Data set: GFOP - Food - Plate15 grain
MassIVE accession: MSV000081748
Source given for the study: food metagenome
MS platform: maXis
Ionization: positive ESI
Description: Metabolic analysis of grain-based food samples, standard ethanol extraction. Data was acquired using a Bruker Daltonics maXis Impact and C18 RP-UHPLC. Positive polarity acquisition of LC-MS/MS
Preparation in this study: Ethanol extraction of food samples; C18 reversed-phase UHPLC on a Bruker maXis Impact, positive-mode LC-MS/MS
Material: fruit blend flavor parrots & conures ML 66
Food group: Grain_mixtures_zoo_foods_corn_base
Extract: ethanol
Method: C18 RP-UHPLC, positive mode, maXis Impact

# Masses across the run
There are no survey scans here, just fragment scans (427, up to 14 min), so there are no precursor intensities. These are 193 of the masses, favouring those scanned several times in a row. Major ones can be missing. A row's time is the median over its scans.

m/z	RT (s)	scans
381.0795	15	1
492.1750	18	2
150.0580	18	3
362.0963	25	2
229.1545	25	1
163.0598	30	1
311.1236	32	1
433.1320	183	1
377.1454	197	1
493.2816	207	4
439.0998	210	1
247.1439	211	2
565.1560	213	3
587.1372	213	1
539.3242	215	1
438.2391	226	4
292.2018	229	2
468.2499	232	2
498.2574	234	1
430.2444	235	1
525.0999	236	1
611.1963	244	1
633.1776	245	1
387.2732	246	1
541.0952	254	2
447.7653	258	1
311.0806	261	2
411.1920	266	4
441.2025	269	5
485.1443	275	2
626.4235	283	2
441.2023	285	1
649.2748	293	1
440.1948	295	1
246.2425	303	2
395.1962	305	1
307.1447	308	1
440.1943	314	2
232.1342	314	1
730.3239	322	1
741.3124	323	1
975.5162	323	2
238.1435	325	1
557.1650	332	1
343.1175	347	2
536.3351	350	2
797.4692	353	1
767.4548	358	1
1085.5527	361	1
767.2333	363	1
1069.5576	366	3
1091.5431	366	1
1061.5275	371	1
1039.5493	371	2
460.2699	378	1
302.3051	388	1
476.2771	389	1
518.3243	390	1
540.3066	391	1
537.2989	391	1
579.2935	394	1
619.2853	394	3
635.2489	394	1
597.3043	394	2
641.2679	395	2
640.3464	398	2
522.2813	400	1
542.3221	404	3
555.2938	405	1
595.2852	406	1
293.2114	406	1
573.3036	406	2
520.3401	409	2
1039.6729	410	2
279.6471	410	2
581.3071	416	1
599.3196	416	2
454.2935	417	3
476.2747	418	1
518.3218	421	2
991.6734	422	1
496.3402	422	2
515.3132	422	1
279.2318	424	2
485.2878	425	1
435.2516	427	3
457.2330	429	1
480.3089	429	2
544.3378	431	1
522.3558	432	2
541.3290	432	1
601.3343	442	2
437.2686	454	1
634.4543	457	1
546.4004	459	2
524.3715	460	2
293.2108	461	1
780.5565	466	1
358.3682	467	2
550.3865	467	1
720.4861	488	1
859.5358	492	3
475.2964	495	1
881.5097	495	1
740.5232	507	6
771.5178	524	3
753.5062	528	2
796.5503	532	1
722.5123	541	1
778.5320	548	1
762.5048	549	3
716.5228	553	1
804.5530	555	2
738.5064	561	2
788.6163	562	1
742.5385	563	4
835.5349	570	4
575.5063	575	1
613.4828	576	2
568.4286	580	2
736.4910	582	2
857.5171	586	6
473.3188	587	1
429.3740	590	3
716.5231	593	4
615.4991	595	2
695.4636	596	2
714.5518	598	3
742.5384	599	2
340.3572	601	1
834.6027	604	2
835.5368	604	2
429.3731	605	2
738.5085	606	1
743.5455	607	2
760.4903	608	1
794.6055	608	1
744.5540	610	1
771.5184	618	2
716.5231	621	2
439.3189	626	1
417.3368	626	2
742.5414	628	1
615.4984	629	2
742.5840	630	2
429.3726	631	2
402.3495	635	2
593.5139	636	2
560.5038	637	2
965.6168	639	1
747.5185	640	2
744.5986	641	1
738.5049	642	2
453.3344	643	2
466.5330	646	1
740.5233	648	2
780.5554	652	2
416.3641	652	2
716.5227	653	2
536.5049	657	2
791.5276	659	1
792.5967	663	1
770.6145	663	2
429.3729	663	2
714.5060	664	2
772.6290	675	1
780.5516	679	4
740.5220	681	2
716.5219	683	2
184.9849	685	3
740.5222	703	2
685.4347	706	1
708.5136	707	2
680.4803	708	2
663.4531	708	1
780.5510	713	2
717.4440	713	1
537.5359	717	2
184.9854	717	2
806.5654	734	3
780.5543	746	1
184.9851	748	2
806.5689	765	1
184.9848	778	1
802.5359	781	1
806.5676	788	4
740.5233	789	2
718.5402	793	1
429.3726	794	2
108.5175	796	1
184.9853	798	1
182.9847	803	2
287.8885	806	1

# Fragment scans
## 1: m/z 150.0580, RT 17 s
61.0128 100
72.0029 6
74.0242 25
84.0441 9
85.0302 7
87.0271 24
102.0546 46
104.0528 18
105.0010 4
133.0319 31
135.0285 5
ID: Best structure, with high confidence: Methionine, CSCCC(N)C(=O)O (C5H11NO2S, [M+H]+). Confidence 0.96.
Candidates for C5H11NO2S [M+H]+, with the chance of each:
  96% Methionine, CSCCC(N)C(=O)O
  4% something else
Fragment ions:
  74.0242: C2H4NO2+ (C3H8S lost)
  84.0441: C4H6NO+
  87.0271: C4H7S+ (CH5NO2 lost)
  102.0546: C4H8NO2+ (CH4S lost)
  104.0528: C4H10NS+ (CH2O2 lost)
  105.0010: C3H5O2S+ (C2H7N lost)
  133.0319: C5H9O2S+ (NH3 lost)

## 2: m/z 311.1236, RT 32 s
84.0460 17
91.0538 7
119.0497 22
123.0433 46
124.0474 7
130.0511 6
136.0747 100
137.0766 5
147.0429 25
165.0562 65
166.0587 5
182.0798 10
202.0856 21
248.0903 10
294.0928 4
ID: Neutral formula C14H18N2O6 ([M+H]+); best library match Glutamyltyrosine, SMILES NC(CCC(=O)NC(Cc1ccc(O)cc1)C(=O)O)C(=O)O.
Fragment ions:
  91.0538: C7H7+ benzyl/tropylium
  119.0497: C8H7O+ (C6H12N2O5 lost)
  123.0433: C7H7O2+ (C7H12N2O4 lost)
  136.0747: C8H10NO+ tyrosine immonium
  147.0429: C9H7O2+ (C5H12N2O4 lost)
  165.0562: C12H7N+•
  182.0798: C9H12NO3+ (C5H7NO3 lost)
  202.0856: C12H12NO2+ (C2H7NO4 lost)
  248.0903: C13H14NO4+ (CH5NO2 lost)

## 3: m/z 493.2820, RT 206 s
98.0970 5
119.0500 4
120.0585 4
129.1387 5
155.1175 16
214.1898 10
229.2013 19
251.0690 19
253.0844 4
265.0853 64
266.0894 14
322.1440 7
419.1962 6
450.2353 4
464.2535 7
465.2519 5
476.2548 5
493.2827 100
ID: Tentatively O=C1C2c3cc(ccc3OC2c2ccc(O)cc2)C2CC(O)=NCCCN1CCCCNCCCN2 or a related isomer (C28H36N4O4, [M+H]+). Confidence 0.51. Likely class: 2-arylbenzofuran flavonoids.
Candidates for C28H36N4O4 [M+H]+, with the chance of each:
  35% O=C1C2c3cc(ccc3OC2c2ccc(O)cc2)C2CC(O)=NCCCN1CCCCNCCCN2
  12% O=C1CC2NCCCNCCCCN(CCCN1)C(=O)C=Cc1ccc(O)c(c1)Oc1ccc2cc1
  11% O=C1CC2NCCCNCCCCN(CCCN1)C(=O)C1c3c(cccc32)OC1c1ccc(O)cc1
  6% O=C1CC2NCCCCNCCCN(CCCN1)C(=O)C1c3cc2ccc3OC1c1ccc(O)cc1
  36% something else
Fragment ions:
  98.0970: C6H12N+
  129.1387: C7H17N2+
  155.1175: C8H15N2O+
  229.2013: C11H25N4O+
  251.0690: C16H11O3+
  265.0853: C17H13O3+
  322.1440: C20H20NO3+ (C8H17N3O lost)
  419.1962: C25H27N2O4+ (C3H10N2 lost)
  464.2535: C27H34N3O4+ (CH3N lost)
  476.2548: C28H34N3O4+ (NH3 lost)
  493.2827: precursor

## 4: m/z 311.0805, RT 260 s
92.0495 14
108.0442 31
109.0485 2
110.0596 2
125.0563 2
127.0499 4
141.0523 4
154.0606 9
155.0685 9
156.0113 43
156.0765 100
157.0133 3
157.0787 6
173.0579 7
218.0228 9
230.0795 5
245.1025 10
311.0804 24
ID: [M+H]+ of C12H14N4O4S, probably Sulfadimethoxine, COc1cc(NS(=O)(=O)c2ccc(N)cc2)nc(OC)n1. Confidence 0.79.
Candidates for C12H14N4O4S [M+H]+, with the chance of each:
  79% Sulfadimethoxine, COc1cc(NS(=O)(=O)c2ccc(N)cc2)nc(OC)n1
  9% sulphamoprine, COc1cc(OC)nc(NS(=O)(=O)c2ccc(N)cc2)n1
  5% Sulfadoxine, COc1ncnc(NS(=O)(=O)c2ccc(N)cc2)c1OC
  7% something else
Fragment ions:
  92.0495: C6H6N+
  108.0442: C6H6NO+
  127.0499: C5H7N2O2+ (C7H8N2O2S lost)
  154.0606: C6H8N3O2+ (C6H7NO2S lost)
  156.0113: C6H6NO2S+ (C6H9N3O2 lost)
  156.0765: C6H10N3O2+ (C6H5NO2S lost)
  218.0228: C6H8N3O4S+ (C6H7N lost)
  245.1025: C12H13N4O2+ (H2O2S lost)
  311.0804: precursor

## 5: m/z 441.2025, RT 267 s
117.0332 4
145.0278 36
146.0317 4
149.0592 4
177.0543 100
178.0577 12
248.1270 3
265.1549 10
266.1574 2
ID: [M+H]+ of Diferuloyl putrescine (C24H28N2O6); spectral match. COc1cc(C=CC(=O)NCCCCNC(=O)C=Cc2ccc(O)c(OC)c2)ccc1O. Class: Benzenoids / Phenols.
Fragment ions:
  117.0332: C8H5O+
  145.0278: C9H5O2+
  149.0592: C9H9O2+
  177.0543: C10H9O3+ feruloyl acylium
  248.1270: C14H18NO3+ (C10H11NO3 lost)
  265.1549: C14H21N2O3+ (C10H8O3 lost)

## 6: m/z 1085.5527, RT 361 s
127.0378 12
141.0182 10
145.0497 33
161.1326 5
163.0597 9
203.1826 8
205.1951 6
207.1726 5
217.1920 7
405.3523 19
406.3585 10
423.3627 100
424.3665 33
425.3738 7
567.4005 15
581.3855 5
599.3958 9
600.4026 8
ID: Tentatively CC1=C(O)C(=O)CC(OC2CC(C)(C)CC3C4=CCC5C6(C)CCC(OC7OC(C(=O)O)C(O)C(O)C7OC7OC(CO)C(O)C(O)C7OC7OC(CO)C(O)C(O)C7O)C(C)(CO)C6CCC5(C)C4(C)CCC23C)O1 or a related isomer (C54H84O22, [M+H]+). Confidence 0.69. Likely class: Prenol lipids.
Fragment ions:
  127.0378: C6H7O3+
  141.0182: C6H5O4+
  145.0497: C6H9O4+
  161.1326: C12H17+
  163.0597: C6H11O5+
  205.1951: C15H25+
  405.3523: C30H45+
  423.3627: C30H47O+

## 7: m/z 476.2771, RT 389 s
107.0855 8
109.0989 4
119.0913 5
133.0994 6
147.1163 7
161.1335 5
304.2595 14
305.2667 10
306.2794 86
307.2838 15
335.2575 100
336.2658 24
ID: Fragments are those of a lysophosphatidylethanolamine. Mass fits LPE 18:3, C23H42NO7P, as [M+H]+.
Fragment ions:
  107.0855: C8H11+
  147.1163: C11H15+
  305.2667: C17H37O4+ (C6H6NO3P lost)
  306.2794: C20H36NO+ (C3H7O6P lost)
  335.2575: C21H35O3+ (C2H8NO4P lost)
  336.2658: C17H39NO3P+ (C6H4O4 lost)

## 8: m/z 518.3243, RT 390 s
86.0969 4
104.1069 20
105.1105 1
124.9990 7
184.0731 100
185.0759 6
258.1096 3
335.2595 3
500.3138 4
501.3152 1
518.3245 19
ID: lysophosphatidylcholine; LPC 18:3; C26H48NO7P; [M+H]+. The chain is known only by its carbons and double bonds.
Fragment ions:
  104.1069: C5H14NO+
  124.9990: C2H6O4P+
  184.0731: C5H15NO4P+
  500.3138: C26H47NO6P+ (H2O lost)
  518.3245: precursor

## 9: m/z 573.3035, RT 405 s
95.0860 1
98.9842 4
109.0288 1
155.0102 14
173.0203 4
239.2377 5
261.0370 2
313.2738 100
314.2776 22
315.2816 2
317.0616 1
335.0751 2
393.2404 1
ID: Likely the lipid LPI 16:0 (C25H49O12P, [M+H]+). Confidence 0.90.
Fragment ions:
  98.9842: H4O4P+
  155.0102: C3H8O5P+
  239.2377: C16H31O+
  313.2738: C19H37O3+

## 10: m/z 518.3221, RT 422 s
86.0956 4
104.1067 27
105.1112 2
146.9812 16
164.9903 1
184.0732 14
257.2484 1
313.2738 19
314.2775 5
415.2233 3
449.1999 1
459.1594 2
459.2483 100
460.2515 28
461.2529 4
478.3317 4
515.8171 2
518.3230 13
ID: Level 3: C24H50NO7P | [M+Na]+ | LPC 16:0 or isomer.
Fragment ions:
  86.0956: C5H12N+
  104.1067: C5H14NO+
  146.9812: C2H5NaO4P+
  313.2738: C19H37O3+
  459.2483: C21H41NaO7P+ (C3H9N lost)
  518.3230: precursor

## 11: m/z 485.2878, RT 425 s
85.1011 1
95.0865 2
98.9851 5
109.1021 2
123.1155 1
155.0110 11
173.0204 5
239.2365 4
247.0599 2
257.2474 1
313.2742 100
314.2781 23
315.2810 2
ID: C22H45O9P, seen as [M+H]+: LPG 16:0. Class: lysophosphatidylglycerol.
Fragment ions:
  155.0110: C3H8O5P+
  173.0204: C3H10O6P+
  239.2365: C16H31O+
  257.2474: C16H33O2+
  313.2742: C19H37O3+ (C3H9O6P lost)

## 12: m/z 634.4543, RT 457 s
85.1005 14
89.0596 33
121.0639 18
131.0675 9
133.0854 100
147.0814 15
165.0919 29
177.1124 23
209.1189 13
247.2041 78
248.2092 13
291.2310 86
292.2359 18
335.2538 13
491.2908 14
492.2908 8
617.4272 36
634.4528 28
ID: Level 3: C33H60O10 | [M+NH4]+ | Nonoxynol-9 or isomer | CCCCCCCCCc1ccc(OCCOCCOCCOCCOCCOCCOCCOCCOCCO)cc1.
Fragment ions:
  85.1005: C6H13+
  89.0596: C4H9O2+
  121.0639: C8H9O+
  133.0854: C6H13O3+
  177.1124: C8H17O4+
  209.1189: C15H15N+•
  247.2041: C17H27O+
  291.2310: C19H31O2+
  617.4272: C33H61O10+ (NH3 lost)
  634.4528: precursor

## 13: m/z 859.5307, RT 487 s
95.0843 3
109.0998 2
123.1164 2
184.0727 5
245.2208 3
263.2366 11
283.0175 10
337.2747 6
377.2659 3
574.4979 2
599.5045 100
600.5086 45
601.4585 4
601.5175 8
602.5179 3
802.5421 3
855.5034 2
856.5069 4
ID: A weak lead: PI 36:4, C45H79O13P, [M+H]+. Confidence 0.60.
Fragment ions:
  263.2366: C18H31O+
  337.2747: C21H37O3+
  599.5045: C39H67O4+
  601.5175: C39H69O4+

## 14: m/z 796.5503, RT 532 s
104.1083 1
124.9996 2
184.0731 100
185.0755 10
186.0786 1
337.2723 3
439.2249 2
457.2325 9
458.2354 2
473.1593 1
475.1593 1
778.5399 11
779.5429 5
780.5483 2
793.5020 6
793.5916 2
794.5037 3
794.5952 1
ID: Likely the lipid PC 36:5;O (C44H78NO9P, [M+H]+). Confidence 0.86.
Fragment ions:
  184.0731: C5H15NO4P+
  457.2325: C23H38O7P+
  778.5399: C44H77NO8P+ (H2O lost)

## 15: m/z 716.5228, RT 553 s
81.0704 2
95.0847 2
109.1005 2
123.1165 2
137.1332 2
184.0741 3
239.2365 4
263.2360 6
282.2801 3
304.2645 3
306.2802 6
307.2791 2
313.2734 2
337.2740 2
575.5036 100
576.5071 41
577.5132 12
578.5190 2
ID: phosphatidylethanolamine; PE 34:2; C39H74NO8P; [M+H]+.
Fragment ions:
  263.2360: C18H31O+
  306.2802: C20H36NO+
  575.5036: C37H67O4+ (C2H8NO4P lost)

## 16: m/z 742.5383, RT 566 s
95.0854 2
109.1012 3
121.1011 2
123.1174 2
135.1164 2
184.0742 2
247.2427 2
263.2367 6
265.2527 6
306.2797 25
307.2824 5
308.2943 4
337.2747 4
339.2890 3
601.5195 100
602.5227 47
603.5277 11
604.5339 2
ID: Level 3: PE 36:3 | C41H76NO8P | [M+H]+.
Fragment ions:
  263.2367: C18H31O+
  265.2527: C18H33O+
  306.2797: C20H36NO+
  337.2747: C21H37O3+
  601.5195: C39H69O4+ (C2H8NO4P lost)

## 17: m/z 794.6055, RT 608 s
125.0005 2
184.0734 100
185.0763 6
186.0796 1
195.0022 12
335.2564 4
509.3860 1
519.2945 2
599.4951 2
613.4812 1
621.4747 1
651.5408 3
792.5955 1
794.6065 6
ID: Lipid: PC O-38:5 (C46H84NO7P, [M+H]+). Sum composition; the individual chains are not resolved.
Fragment ions:
  184.0734: C5H15NO4P+
  794.6065: precursor

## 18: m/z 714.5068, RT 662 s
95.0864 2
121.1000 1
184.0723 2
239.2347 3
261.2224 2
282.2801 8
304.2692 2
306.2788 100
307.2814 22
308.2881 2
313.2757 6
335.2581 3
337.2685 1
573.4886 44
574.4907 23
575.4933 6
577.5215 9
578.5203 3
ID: Fragments are those of a phosphatidylethanolamine. Mass fits PE 34:3, C39H72NO8P, as [M+H]+.
Fragment ions:
  282.2801: C18H36NO+
  306.2788: C20H36NO+
  573.4886: C37H65O4+ (C2H8NO4P lost)

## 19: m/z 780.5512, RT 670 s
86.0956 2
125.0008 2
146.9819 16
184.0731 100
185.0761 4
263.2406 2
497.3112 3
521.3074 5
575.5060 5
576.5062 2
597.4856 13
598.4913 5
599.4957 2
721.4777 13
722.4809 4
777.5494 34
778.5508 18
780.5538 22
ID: Lipid PC 36:5 (C44H78NO8P, [M+H]+); chains and positions are not fixed. Confidence 0.95.
Fragment ions:
  184.0731: C5H15NO4P+
  721.4777: C41H70O8P+ (C3H9N lost)

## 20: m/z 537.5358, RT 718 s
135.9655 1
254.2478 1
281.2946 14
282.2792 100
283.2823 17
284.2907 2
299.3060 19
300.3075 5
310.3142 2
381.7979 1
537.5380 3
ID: Tentatively N-[2-(hexadecanoylamino)ethyl]hexadecanamide, CCCCCCCCCCCCCCCC(=O)NCCNC(=O)CCCCCCCCCCCCCCC or a related isomer (C34H68N2O2, [M+H]+). Confidence 0.53. Likely class: Fatty Acyls.
Fragment ions:
  281.2946: C18H37N2+
  282.2792: C18H36NO+
  299.3060: C18H39N2O+
  537.5380: precursor

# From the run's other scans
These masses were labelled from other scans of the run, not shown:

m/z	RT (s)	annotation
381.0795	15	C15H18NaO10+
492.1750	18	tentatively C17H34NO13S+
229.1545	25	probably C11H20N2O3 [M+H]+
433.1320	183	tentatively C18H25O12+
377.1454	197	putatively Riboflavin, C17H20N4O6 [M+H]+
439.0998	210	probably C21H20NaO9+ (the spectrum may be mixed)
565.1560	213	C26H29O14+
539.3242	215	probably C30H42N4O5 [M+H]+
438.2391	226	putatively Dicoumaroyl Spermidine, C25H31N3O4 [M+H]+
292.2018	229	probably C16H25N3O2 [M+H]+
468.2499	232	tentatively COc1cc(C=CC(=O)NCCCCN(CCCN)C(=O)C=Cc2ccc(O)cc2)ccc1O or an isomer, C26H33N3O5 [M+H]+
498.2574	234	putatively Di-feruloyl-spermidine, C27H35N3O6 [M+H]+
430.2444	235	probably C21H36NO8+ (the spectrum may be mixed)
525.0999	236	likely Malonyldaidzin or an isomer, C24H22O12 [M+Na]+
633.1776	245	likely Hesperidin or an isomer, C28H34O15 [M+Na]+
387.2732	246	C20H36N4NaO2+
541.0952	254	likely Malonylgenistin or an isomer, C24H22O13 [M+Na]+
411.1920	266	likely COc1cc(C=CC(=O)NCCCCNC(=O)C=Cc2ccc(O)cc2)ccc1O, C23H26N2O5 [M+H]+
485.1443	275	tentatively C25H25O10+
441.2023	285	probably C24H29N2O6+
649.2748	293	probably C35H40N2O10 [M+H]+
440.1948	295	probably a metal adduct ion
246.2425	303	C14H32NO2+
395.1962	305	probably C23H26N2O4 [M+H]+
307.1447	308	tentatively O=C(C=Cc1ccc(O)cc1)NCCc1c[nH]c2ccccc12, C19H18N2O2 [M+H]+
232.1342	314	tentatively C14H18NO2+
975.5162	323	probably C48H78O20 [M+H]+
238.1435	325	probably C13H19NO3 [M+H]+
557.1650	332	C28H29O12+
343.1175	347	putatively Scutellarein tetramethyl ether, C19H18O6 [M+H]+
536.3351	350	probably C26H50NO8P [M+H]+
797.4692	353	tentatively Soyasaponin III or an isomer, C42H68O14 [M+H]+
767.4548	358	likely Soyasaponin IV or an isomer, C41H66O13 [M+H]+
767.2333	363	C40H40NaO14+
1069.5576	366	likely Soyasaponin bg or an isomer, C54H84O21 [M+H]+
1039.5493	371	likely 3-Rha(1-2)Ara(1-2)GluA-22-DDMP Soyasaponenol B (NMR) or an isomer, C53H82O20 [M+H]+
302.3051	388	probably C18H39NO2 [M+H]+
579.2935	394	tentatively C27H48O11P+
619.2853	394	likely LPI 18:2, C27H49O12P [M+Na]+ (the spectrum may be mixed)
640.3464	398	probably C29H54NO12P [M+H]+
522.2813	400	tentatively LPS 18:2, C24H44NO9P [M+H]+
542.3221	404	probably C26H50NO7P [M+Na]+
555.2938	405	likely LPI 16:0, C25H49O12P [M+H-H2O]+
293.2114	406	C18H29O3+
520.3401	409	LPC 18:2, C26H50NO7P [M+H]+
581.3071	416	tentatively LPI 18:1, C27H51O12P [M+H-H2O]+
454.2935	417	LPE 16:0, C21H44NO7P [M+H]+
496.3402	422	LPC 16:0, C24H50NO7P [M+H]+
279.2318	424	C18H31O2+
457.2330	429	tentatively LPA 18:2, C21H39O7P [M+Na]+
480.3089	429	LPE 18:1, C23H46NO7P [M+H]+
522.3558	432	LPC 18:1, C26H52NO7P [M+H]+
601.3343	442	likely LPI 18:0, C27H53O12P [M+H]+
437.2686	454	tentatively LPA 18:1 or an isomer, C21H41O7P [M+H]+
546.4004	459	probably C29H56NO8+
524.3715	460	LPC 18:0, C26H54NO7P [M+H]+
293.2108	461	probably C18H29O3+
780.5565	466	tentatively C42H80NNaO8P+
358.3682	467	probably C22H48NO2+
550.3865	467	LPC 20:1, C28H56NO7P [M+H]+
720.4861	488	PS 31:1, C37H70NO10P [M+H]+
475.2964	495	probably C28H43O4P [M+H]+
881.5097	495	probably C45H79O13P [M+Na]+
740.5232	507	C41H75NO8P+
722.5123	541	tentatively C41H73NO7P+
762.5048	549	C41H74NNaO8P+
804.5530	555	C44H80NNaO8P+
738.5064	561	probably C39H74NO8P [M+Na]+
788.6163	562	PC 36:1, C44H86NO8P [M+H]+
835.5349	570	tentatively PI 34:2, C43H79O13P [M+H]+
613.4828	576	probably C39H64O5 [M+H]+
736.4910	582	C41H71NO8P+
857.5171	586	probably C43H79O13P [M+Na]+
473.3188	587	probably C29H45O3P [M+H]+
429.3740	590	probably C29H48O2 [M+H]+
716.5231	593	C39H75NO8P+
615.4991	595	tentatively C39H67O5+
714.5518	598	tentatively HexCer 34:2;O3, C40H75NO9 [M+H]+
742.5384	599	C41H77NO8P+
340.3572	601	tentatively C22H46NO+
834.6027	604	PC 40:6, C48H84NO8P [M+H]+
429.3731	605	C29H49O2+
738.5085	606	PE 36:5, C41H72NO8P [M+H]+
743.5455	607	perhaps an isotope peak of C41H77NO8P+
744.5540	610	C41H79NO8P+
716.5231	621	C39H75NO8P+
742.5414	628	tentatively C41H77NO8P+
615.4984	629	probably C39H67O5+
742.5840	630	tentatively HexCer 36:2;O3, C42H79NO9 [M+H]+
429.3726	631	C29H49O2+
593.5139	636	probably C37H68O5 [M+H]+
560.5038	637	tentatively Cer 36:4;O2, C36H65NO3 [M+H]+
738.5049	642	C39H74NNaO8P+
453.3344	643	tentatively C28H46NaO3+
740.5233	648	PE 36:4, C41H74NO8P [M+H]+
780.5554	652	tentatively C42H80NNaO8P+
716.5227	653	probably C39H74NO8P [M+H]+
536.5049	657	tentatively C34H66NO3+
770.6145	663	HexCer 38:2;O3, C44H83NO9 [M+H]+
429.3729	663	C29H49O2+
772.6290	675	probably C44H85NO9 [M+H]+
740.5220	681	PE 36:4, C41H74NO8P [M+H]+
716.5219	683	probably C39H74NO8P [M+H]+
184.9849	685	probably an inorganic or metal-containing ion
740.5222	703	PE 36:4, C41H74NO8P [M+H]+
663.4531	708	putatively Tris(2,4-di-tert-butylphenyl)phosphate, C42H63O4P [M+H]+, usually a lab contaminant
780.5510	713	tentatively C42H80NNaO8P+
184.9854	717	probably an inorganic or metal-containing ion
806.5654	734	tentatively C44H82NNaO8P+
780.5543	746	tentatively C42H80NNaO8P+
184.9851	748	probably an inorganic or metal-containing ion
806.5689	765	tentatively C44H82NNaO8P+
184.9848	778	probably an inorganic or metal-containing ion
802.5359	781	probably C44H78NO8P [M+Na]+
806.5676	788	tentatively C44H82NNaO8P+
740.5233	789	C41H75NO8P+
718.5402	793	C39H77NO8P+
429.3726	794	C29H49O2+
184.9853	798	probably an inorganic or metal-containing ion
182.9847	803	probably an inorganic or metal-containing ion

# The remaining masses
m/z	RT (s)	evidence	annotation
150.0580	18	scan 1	Methionine, C5H11NO2S [M+H]+
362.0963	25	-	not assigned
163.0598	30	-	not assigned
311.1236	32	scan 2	putatively Glutamyltyrosine, C14H18N2O6 [M+H]+
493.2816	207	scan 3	tentatively O=C1C2c3cc(ccc3OC2c2ccc(O)cc2)C2CC(O)=NCCCN1CCCCNCCCN2 or an isomer, C28H36N4O4 [M+H]+
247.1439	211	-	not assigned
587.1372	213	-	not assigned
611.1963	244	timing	probably [M+H]+ of the molecule that gives 633.1776 (likely Hesperidin or an isomer)
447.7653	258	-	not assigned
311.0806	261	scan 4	likely Sulfadimethoxine, C12H14N4O4S [M+H]+, often an added standard
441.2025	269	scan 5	putatively Diferuloyl putrescine, C24H28N2O6 [M+H]+
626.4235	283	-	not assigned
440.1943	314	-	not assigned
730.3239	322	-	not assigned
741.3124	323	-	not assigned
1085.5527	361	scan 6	tentatively CC1=C(O)C(=O)CC(OC2CC(C)(C)CC3C4=CCC5C6(C)CCC(OC7OC(C(=O)O)C(O)C(O)C7OC7OC(CO)C(O)C(O)C7OC7OC(CO)C(O)C(O)C7O)C(C)(CO)C6CCC5(C)C4(C)CCC23C)O1 or an isomer, C54H84O22 [M+H]+
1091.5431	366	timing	probably [M+Na]+ of the molecule that gives 1069.5576 (likely Soyasaponin bg or an isomer)
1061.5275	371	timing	probably [M+Na]+ of the molecule that gives 1039.5493 (C53H82O20)
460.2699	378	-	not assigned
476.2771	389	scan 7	LPE 18:3, C23H42NO7P [M+H]+
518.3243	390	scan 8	LPC 18:3, C26H48NO7P [M+H]+
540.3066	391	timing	probably [M+Na]+ of the molecule that gives 518.3243 (LPC 18:3)
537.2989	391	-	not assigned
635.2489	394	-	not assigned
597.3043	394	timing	probably [M+H]+ of the molecule that gives 619.2853 (likely LPI 18:2)
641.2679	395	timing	probably [M+2Na-H]+ of the molecule that gives 619.2853 (likely LPI 18:2)
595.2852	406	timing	probably [M+Na]+ of the molecule that gives 573.3036 (likely LPI 16:0)
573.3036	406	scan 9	likely LPI 16:0, C25H49O12P [M+H]+
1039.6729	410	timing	probably [2M+H]+ of the molecule that gives 520.3401 (LPC 18:2)
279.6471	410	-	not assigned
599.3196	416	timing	probably [M+H]+ of the molecule that gives 581.3071 (tentatively LPI 18:1)
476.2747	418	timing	probably [M+Na]+ of the molecule that gives 454.2935 (LPE 16:0)
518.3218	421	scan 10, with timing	probably [M+Na]+ of the molecule that gives 496.3402 (LPC 16:0)
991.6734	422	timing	probably [2M+H]+ of the molecule that gives 496.3402 (LPC 16:0)
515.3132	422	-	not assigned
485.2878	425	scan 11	putatively LPG 16:0, C22H45O9P [M+H]+
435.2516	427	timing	probably [M+H]+ of the molecule that gives 457.2330 (tentatively LPA 18:2)
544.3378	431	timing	probably [M+Na]+ of the molecule that gives 522.3558 (LPC 18:1)
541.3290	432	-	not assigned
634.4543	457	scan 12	tentatively Nonoxynol-9 or an isomer, C33H60O10 [M+NH4]+, usually a lab contaminant
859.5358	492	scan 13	tentatively PI 36:4, C45H79O13P [M+H]+
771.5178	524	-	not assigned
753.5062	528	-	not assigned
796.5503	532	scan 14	likely PC 36:5;O, C44H78NO9P [M+H]+
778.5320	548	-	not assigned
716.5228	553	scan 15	PE 34:2, C39H74NO8P [M+H]+
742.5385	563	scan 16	PE 36:3, C41H76NO8P [M+H]+
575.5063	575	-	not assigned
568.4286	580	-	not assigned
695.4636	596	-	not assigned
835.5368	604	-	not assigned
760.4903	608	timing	probably [M+Na]+ of the molecule that gives 738.5085 (PE 36:5)
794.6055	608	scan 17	PC O-38:5, C46H84NO7P [M+H]+
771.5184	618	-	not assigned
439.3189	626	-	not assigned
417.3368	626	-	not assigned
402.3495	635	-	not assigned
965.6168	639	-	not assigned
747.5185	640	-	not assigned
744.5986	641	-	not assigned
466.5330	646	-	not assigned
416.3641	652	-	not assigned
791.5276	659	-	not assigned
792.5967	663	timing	probably [M+Na]+ of the molecule that gives 770.6145 (HexCer 38:2;O3)
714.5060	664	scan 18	PE 34:3, C39H72NO8P [M+H]+
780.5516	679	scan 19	PC 36:5, C44H78NO8P [M+H]+
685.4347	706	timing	probably [M+Na]+ of the molecule that gives 663.4531 (putatively Tris(2,4-di-tert-butylphenyl)phosphate), usually a lab contaminant
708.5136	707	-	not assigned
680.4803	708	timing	probably [M+NH4]+ of the molecule that gives 663.4531 (putatively Tris(2,4-di-tert-butylphenyl)phosphate), usually a lab contaminant
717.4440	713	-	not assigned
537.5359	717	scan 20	tentatively N-[2-(hexadecanoylamino)ethyl]hexadecanamide or an isomer, C34H68N2O2 [M+H]+, usually a lab contaminant
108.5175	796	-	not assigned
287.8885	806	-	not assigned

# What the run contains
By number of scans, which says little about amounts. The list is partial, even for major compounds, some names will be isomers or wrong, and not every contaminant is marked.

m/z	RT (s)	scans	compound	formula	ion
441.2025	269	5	putatively Diferuloyl putrescine	C24H28N2O6	[M+H]+
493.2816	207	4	tentatively O=C1C2c3cc(ccc3OC2c2ccc(O)cc2)C2CC(O)=NCCCN1CCCCNCCCN2 or an isomer	C28H36N4O4	[M+H]+
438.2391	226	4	putatively Dicoumaroyl Spermidine	C25H31N3O4	[M+H]+
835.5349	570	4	tentatively PI 34:2	C43H79O13P	[M+H]+
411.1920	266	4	likely COc1cc(C=CC(=O)NCCCCNC(=O)C=Cc2ccc(O)cc2)ccc1O	C23H26N2O5	[M+H]+
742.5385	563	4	PE 36:3	C41H76NO8P	[M+H]+
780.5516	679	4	PC 36:5	C44H78NO8P	[M+H]+
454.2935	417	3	LPE 16:0	C21H44NO7P	[M+H]+
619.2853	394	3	likely LPI 18:2 (the spectrum may be mixed)	C27H49O12P	[M+Na]+
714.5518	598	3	tentatively HexCer 34:2;O3	C40H75NO9	[M+H]+
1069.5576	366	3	likely Soyasaponin bg or an isomer	C54H84O21	[M+H]+
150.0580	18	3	Methionine	C5H11NO2S	[M+H]+
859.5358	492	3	tentatively PI 36:4	C45H79O13P	[M+H]+
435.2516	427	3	tentatively LPA 18:2	C21H39O7P	probably [M+H]+
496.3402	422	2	LPC 16:0	C24H50NO7P	[M+H]+
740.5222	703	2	PE 36:4	C41H74NO8P	[M+H]+
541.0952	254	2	likely Malonylgenistin or an isomer	C24H22O13	[M+Na]+
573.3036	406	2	likely LPI 16:0	C25H49O12P	[M+H]+
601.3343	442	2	likely LPI 18:0	C27H53O12P	[M+H]+
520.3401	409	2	LPC 18:2	C26H50NO7P	[M+H]+
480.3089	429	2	LPE 18:1	C23H46NO7P	[M+H]+
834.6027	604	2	PC 40:6	C48H84NO8P	[M+H]+
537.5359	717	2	tentatively N-[2-(hexadecanoylamino)ethyl]hexadecanamide or an isomer, usually a lab contaminant	C34H68N2O2	[M+H]+
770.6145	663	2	HexCer 38:2;O3	C44H83NO9	[M+H]+
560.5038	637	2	tentatively Cer 36:4;O2	C36H65NO3	[M+H]+
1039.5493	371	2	likely 3-Rha(1-2)Ara(1-2)GluA-22-DDMP Soyasaponenol B (NMR) or an isomer	C53H82O20	[M+H]+
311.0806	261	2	likely Sulfadimethoxine, often an added standard	C12H14N4O4S	[M+H]+
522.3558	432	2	LPC 18:1	C26H52NO7P	[M+H]+
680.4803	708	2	putatively Tris(2,4-di-tert-butylphenyl)phosphate, usually a lab contaminant	C42H63O4P	probably [M+NH4]+
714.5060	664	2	PE 34:3	C39H72NO8P	[M+H]+
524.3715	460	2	LPC 18:0	C26H54NO7P	[M+H]+
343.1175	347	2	putatively Scutellarein tetramethyl ether	C19H18O6	[M+H]+
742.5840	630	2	tentatively HexCer 36:2;O3	C42H79NO9	[M+H]+
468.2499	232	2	tentatively COc1cc(C=CC(=O)NCCCCN(CCCN)C(=O)C=Cc2ccc(O)cc2)ccc1O or an isomer	C26H33N3O5	[M+H]+
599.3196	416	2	tentatively LPI 18:1	C27H51O12P	probably [M+H]+
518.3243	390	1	LPC 18:3	C26H48NO7P	[M+H]+
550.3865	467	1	LPC 20:1	C28H56NO7P	[M+H]+
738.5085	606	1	PE 36:5	C41H72NO8P	[M+H]+
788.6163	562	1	PC 36:1	C44H86NO8P	[M+H]+
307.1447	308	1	tentatively O=C(C=Cc1ccc(O)cc1)NCCc1c[nH]c2ccccc12	C19H18N2O2	[M+H]+
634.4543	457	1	tentatively Nonoxynol-9 or an isomer, usually a lab contaminant	C33H60O10	[M+NH4]+
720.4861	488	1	PS 31:1	C37H70NO10P	[M+H]+
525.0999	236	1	likely Malonyldaidzin or an isomer	C24H22O12	[M+Na]+
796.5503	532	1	likely PC 36:5;O	C44H78NO9P	[M+H]+
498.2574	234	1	putatively Di-feruloyl-spermidine	C27H35N3O6	[M+H]+
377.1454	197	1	putatively Riboflavin	C17H20N4O6	[M+H]+
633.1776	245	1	likely Hesperidin or an isomer	C28H34O15	[M+Na]+
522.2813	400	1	tentatively LPS 18:2	C24H44NO9P	[M+H]+
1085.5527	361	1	tentatively CC1=C(O)C(=O)CC(OC2CC(C)(C)CC3C4=CCC5C6(C)CCC(OC7OC(C(=O)O)C(O)C(O)C7OC7OC(CO)C(O)C(O)C7OC7OC(CO)C(O)C(O)C7O)C(C)(CO)C6CCC5(C)C4(C)CCC23C)O1 or an isomer	C54H84O22	[M+H]+
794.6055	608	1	PC O-38:5	C46H84NO7P	[M+H]+
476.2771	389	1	LPE 18:3	C23H42NO7P	[M+H]+
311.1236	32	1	putatively Glutamyltyrosine	C14H18N2O6	[M+H]+
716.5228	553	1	PE 34:2	C39H74NO8P	[M+H]+
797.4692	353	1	tentatively Soyasaponin III or an isomer	C42H68O14	[M+H]+
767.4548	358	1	likely Soyasaponin IV or an isomer	C41H66O13	[M+H]+
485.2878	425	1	putatively LPG 16:0	C22H45O9P	[M+H]+
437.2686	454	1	tentatively LPA 18:1 or an isomer	C21H41O7P	[M+H]+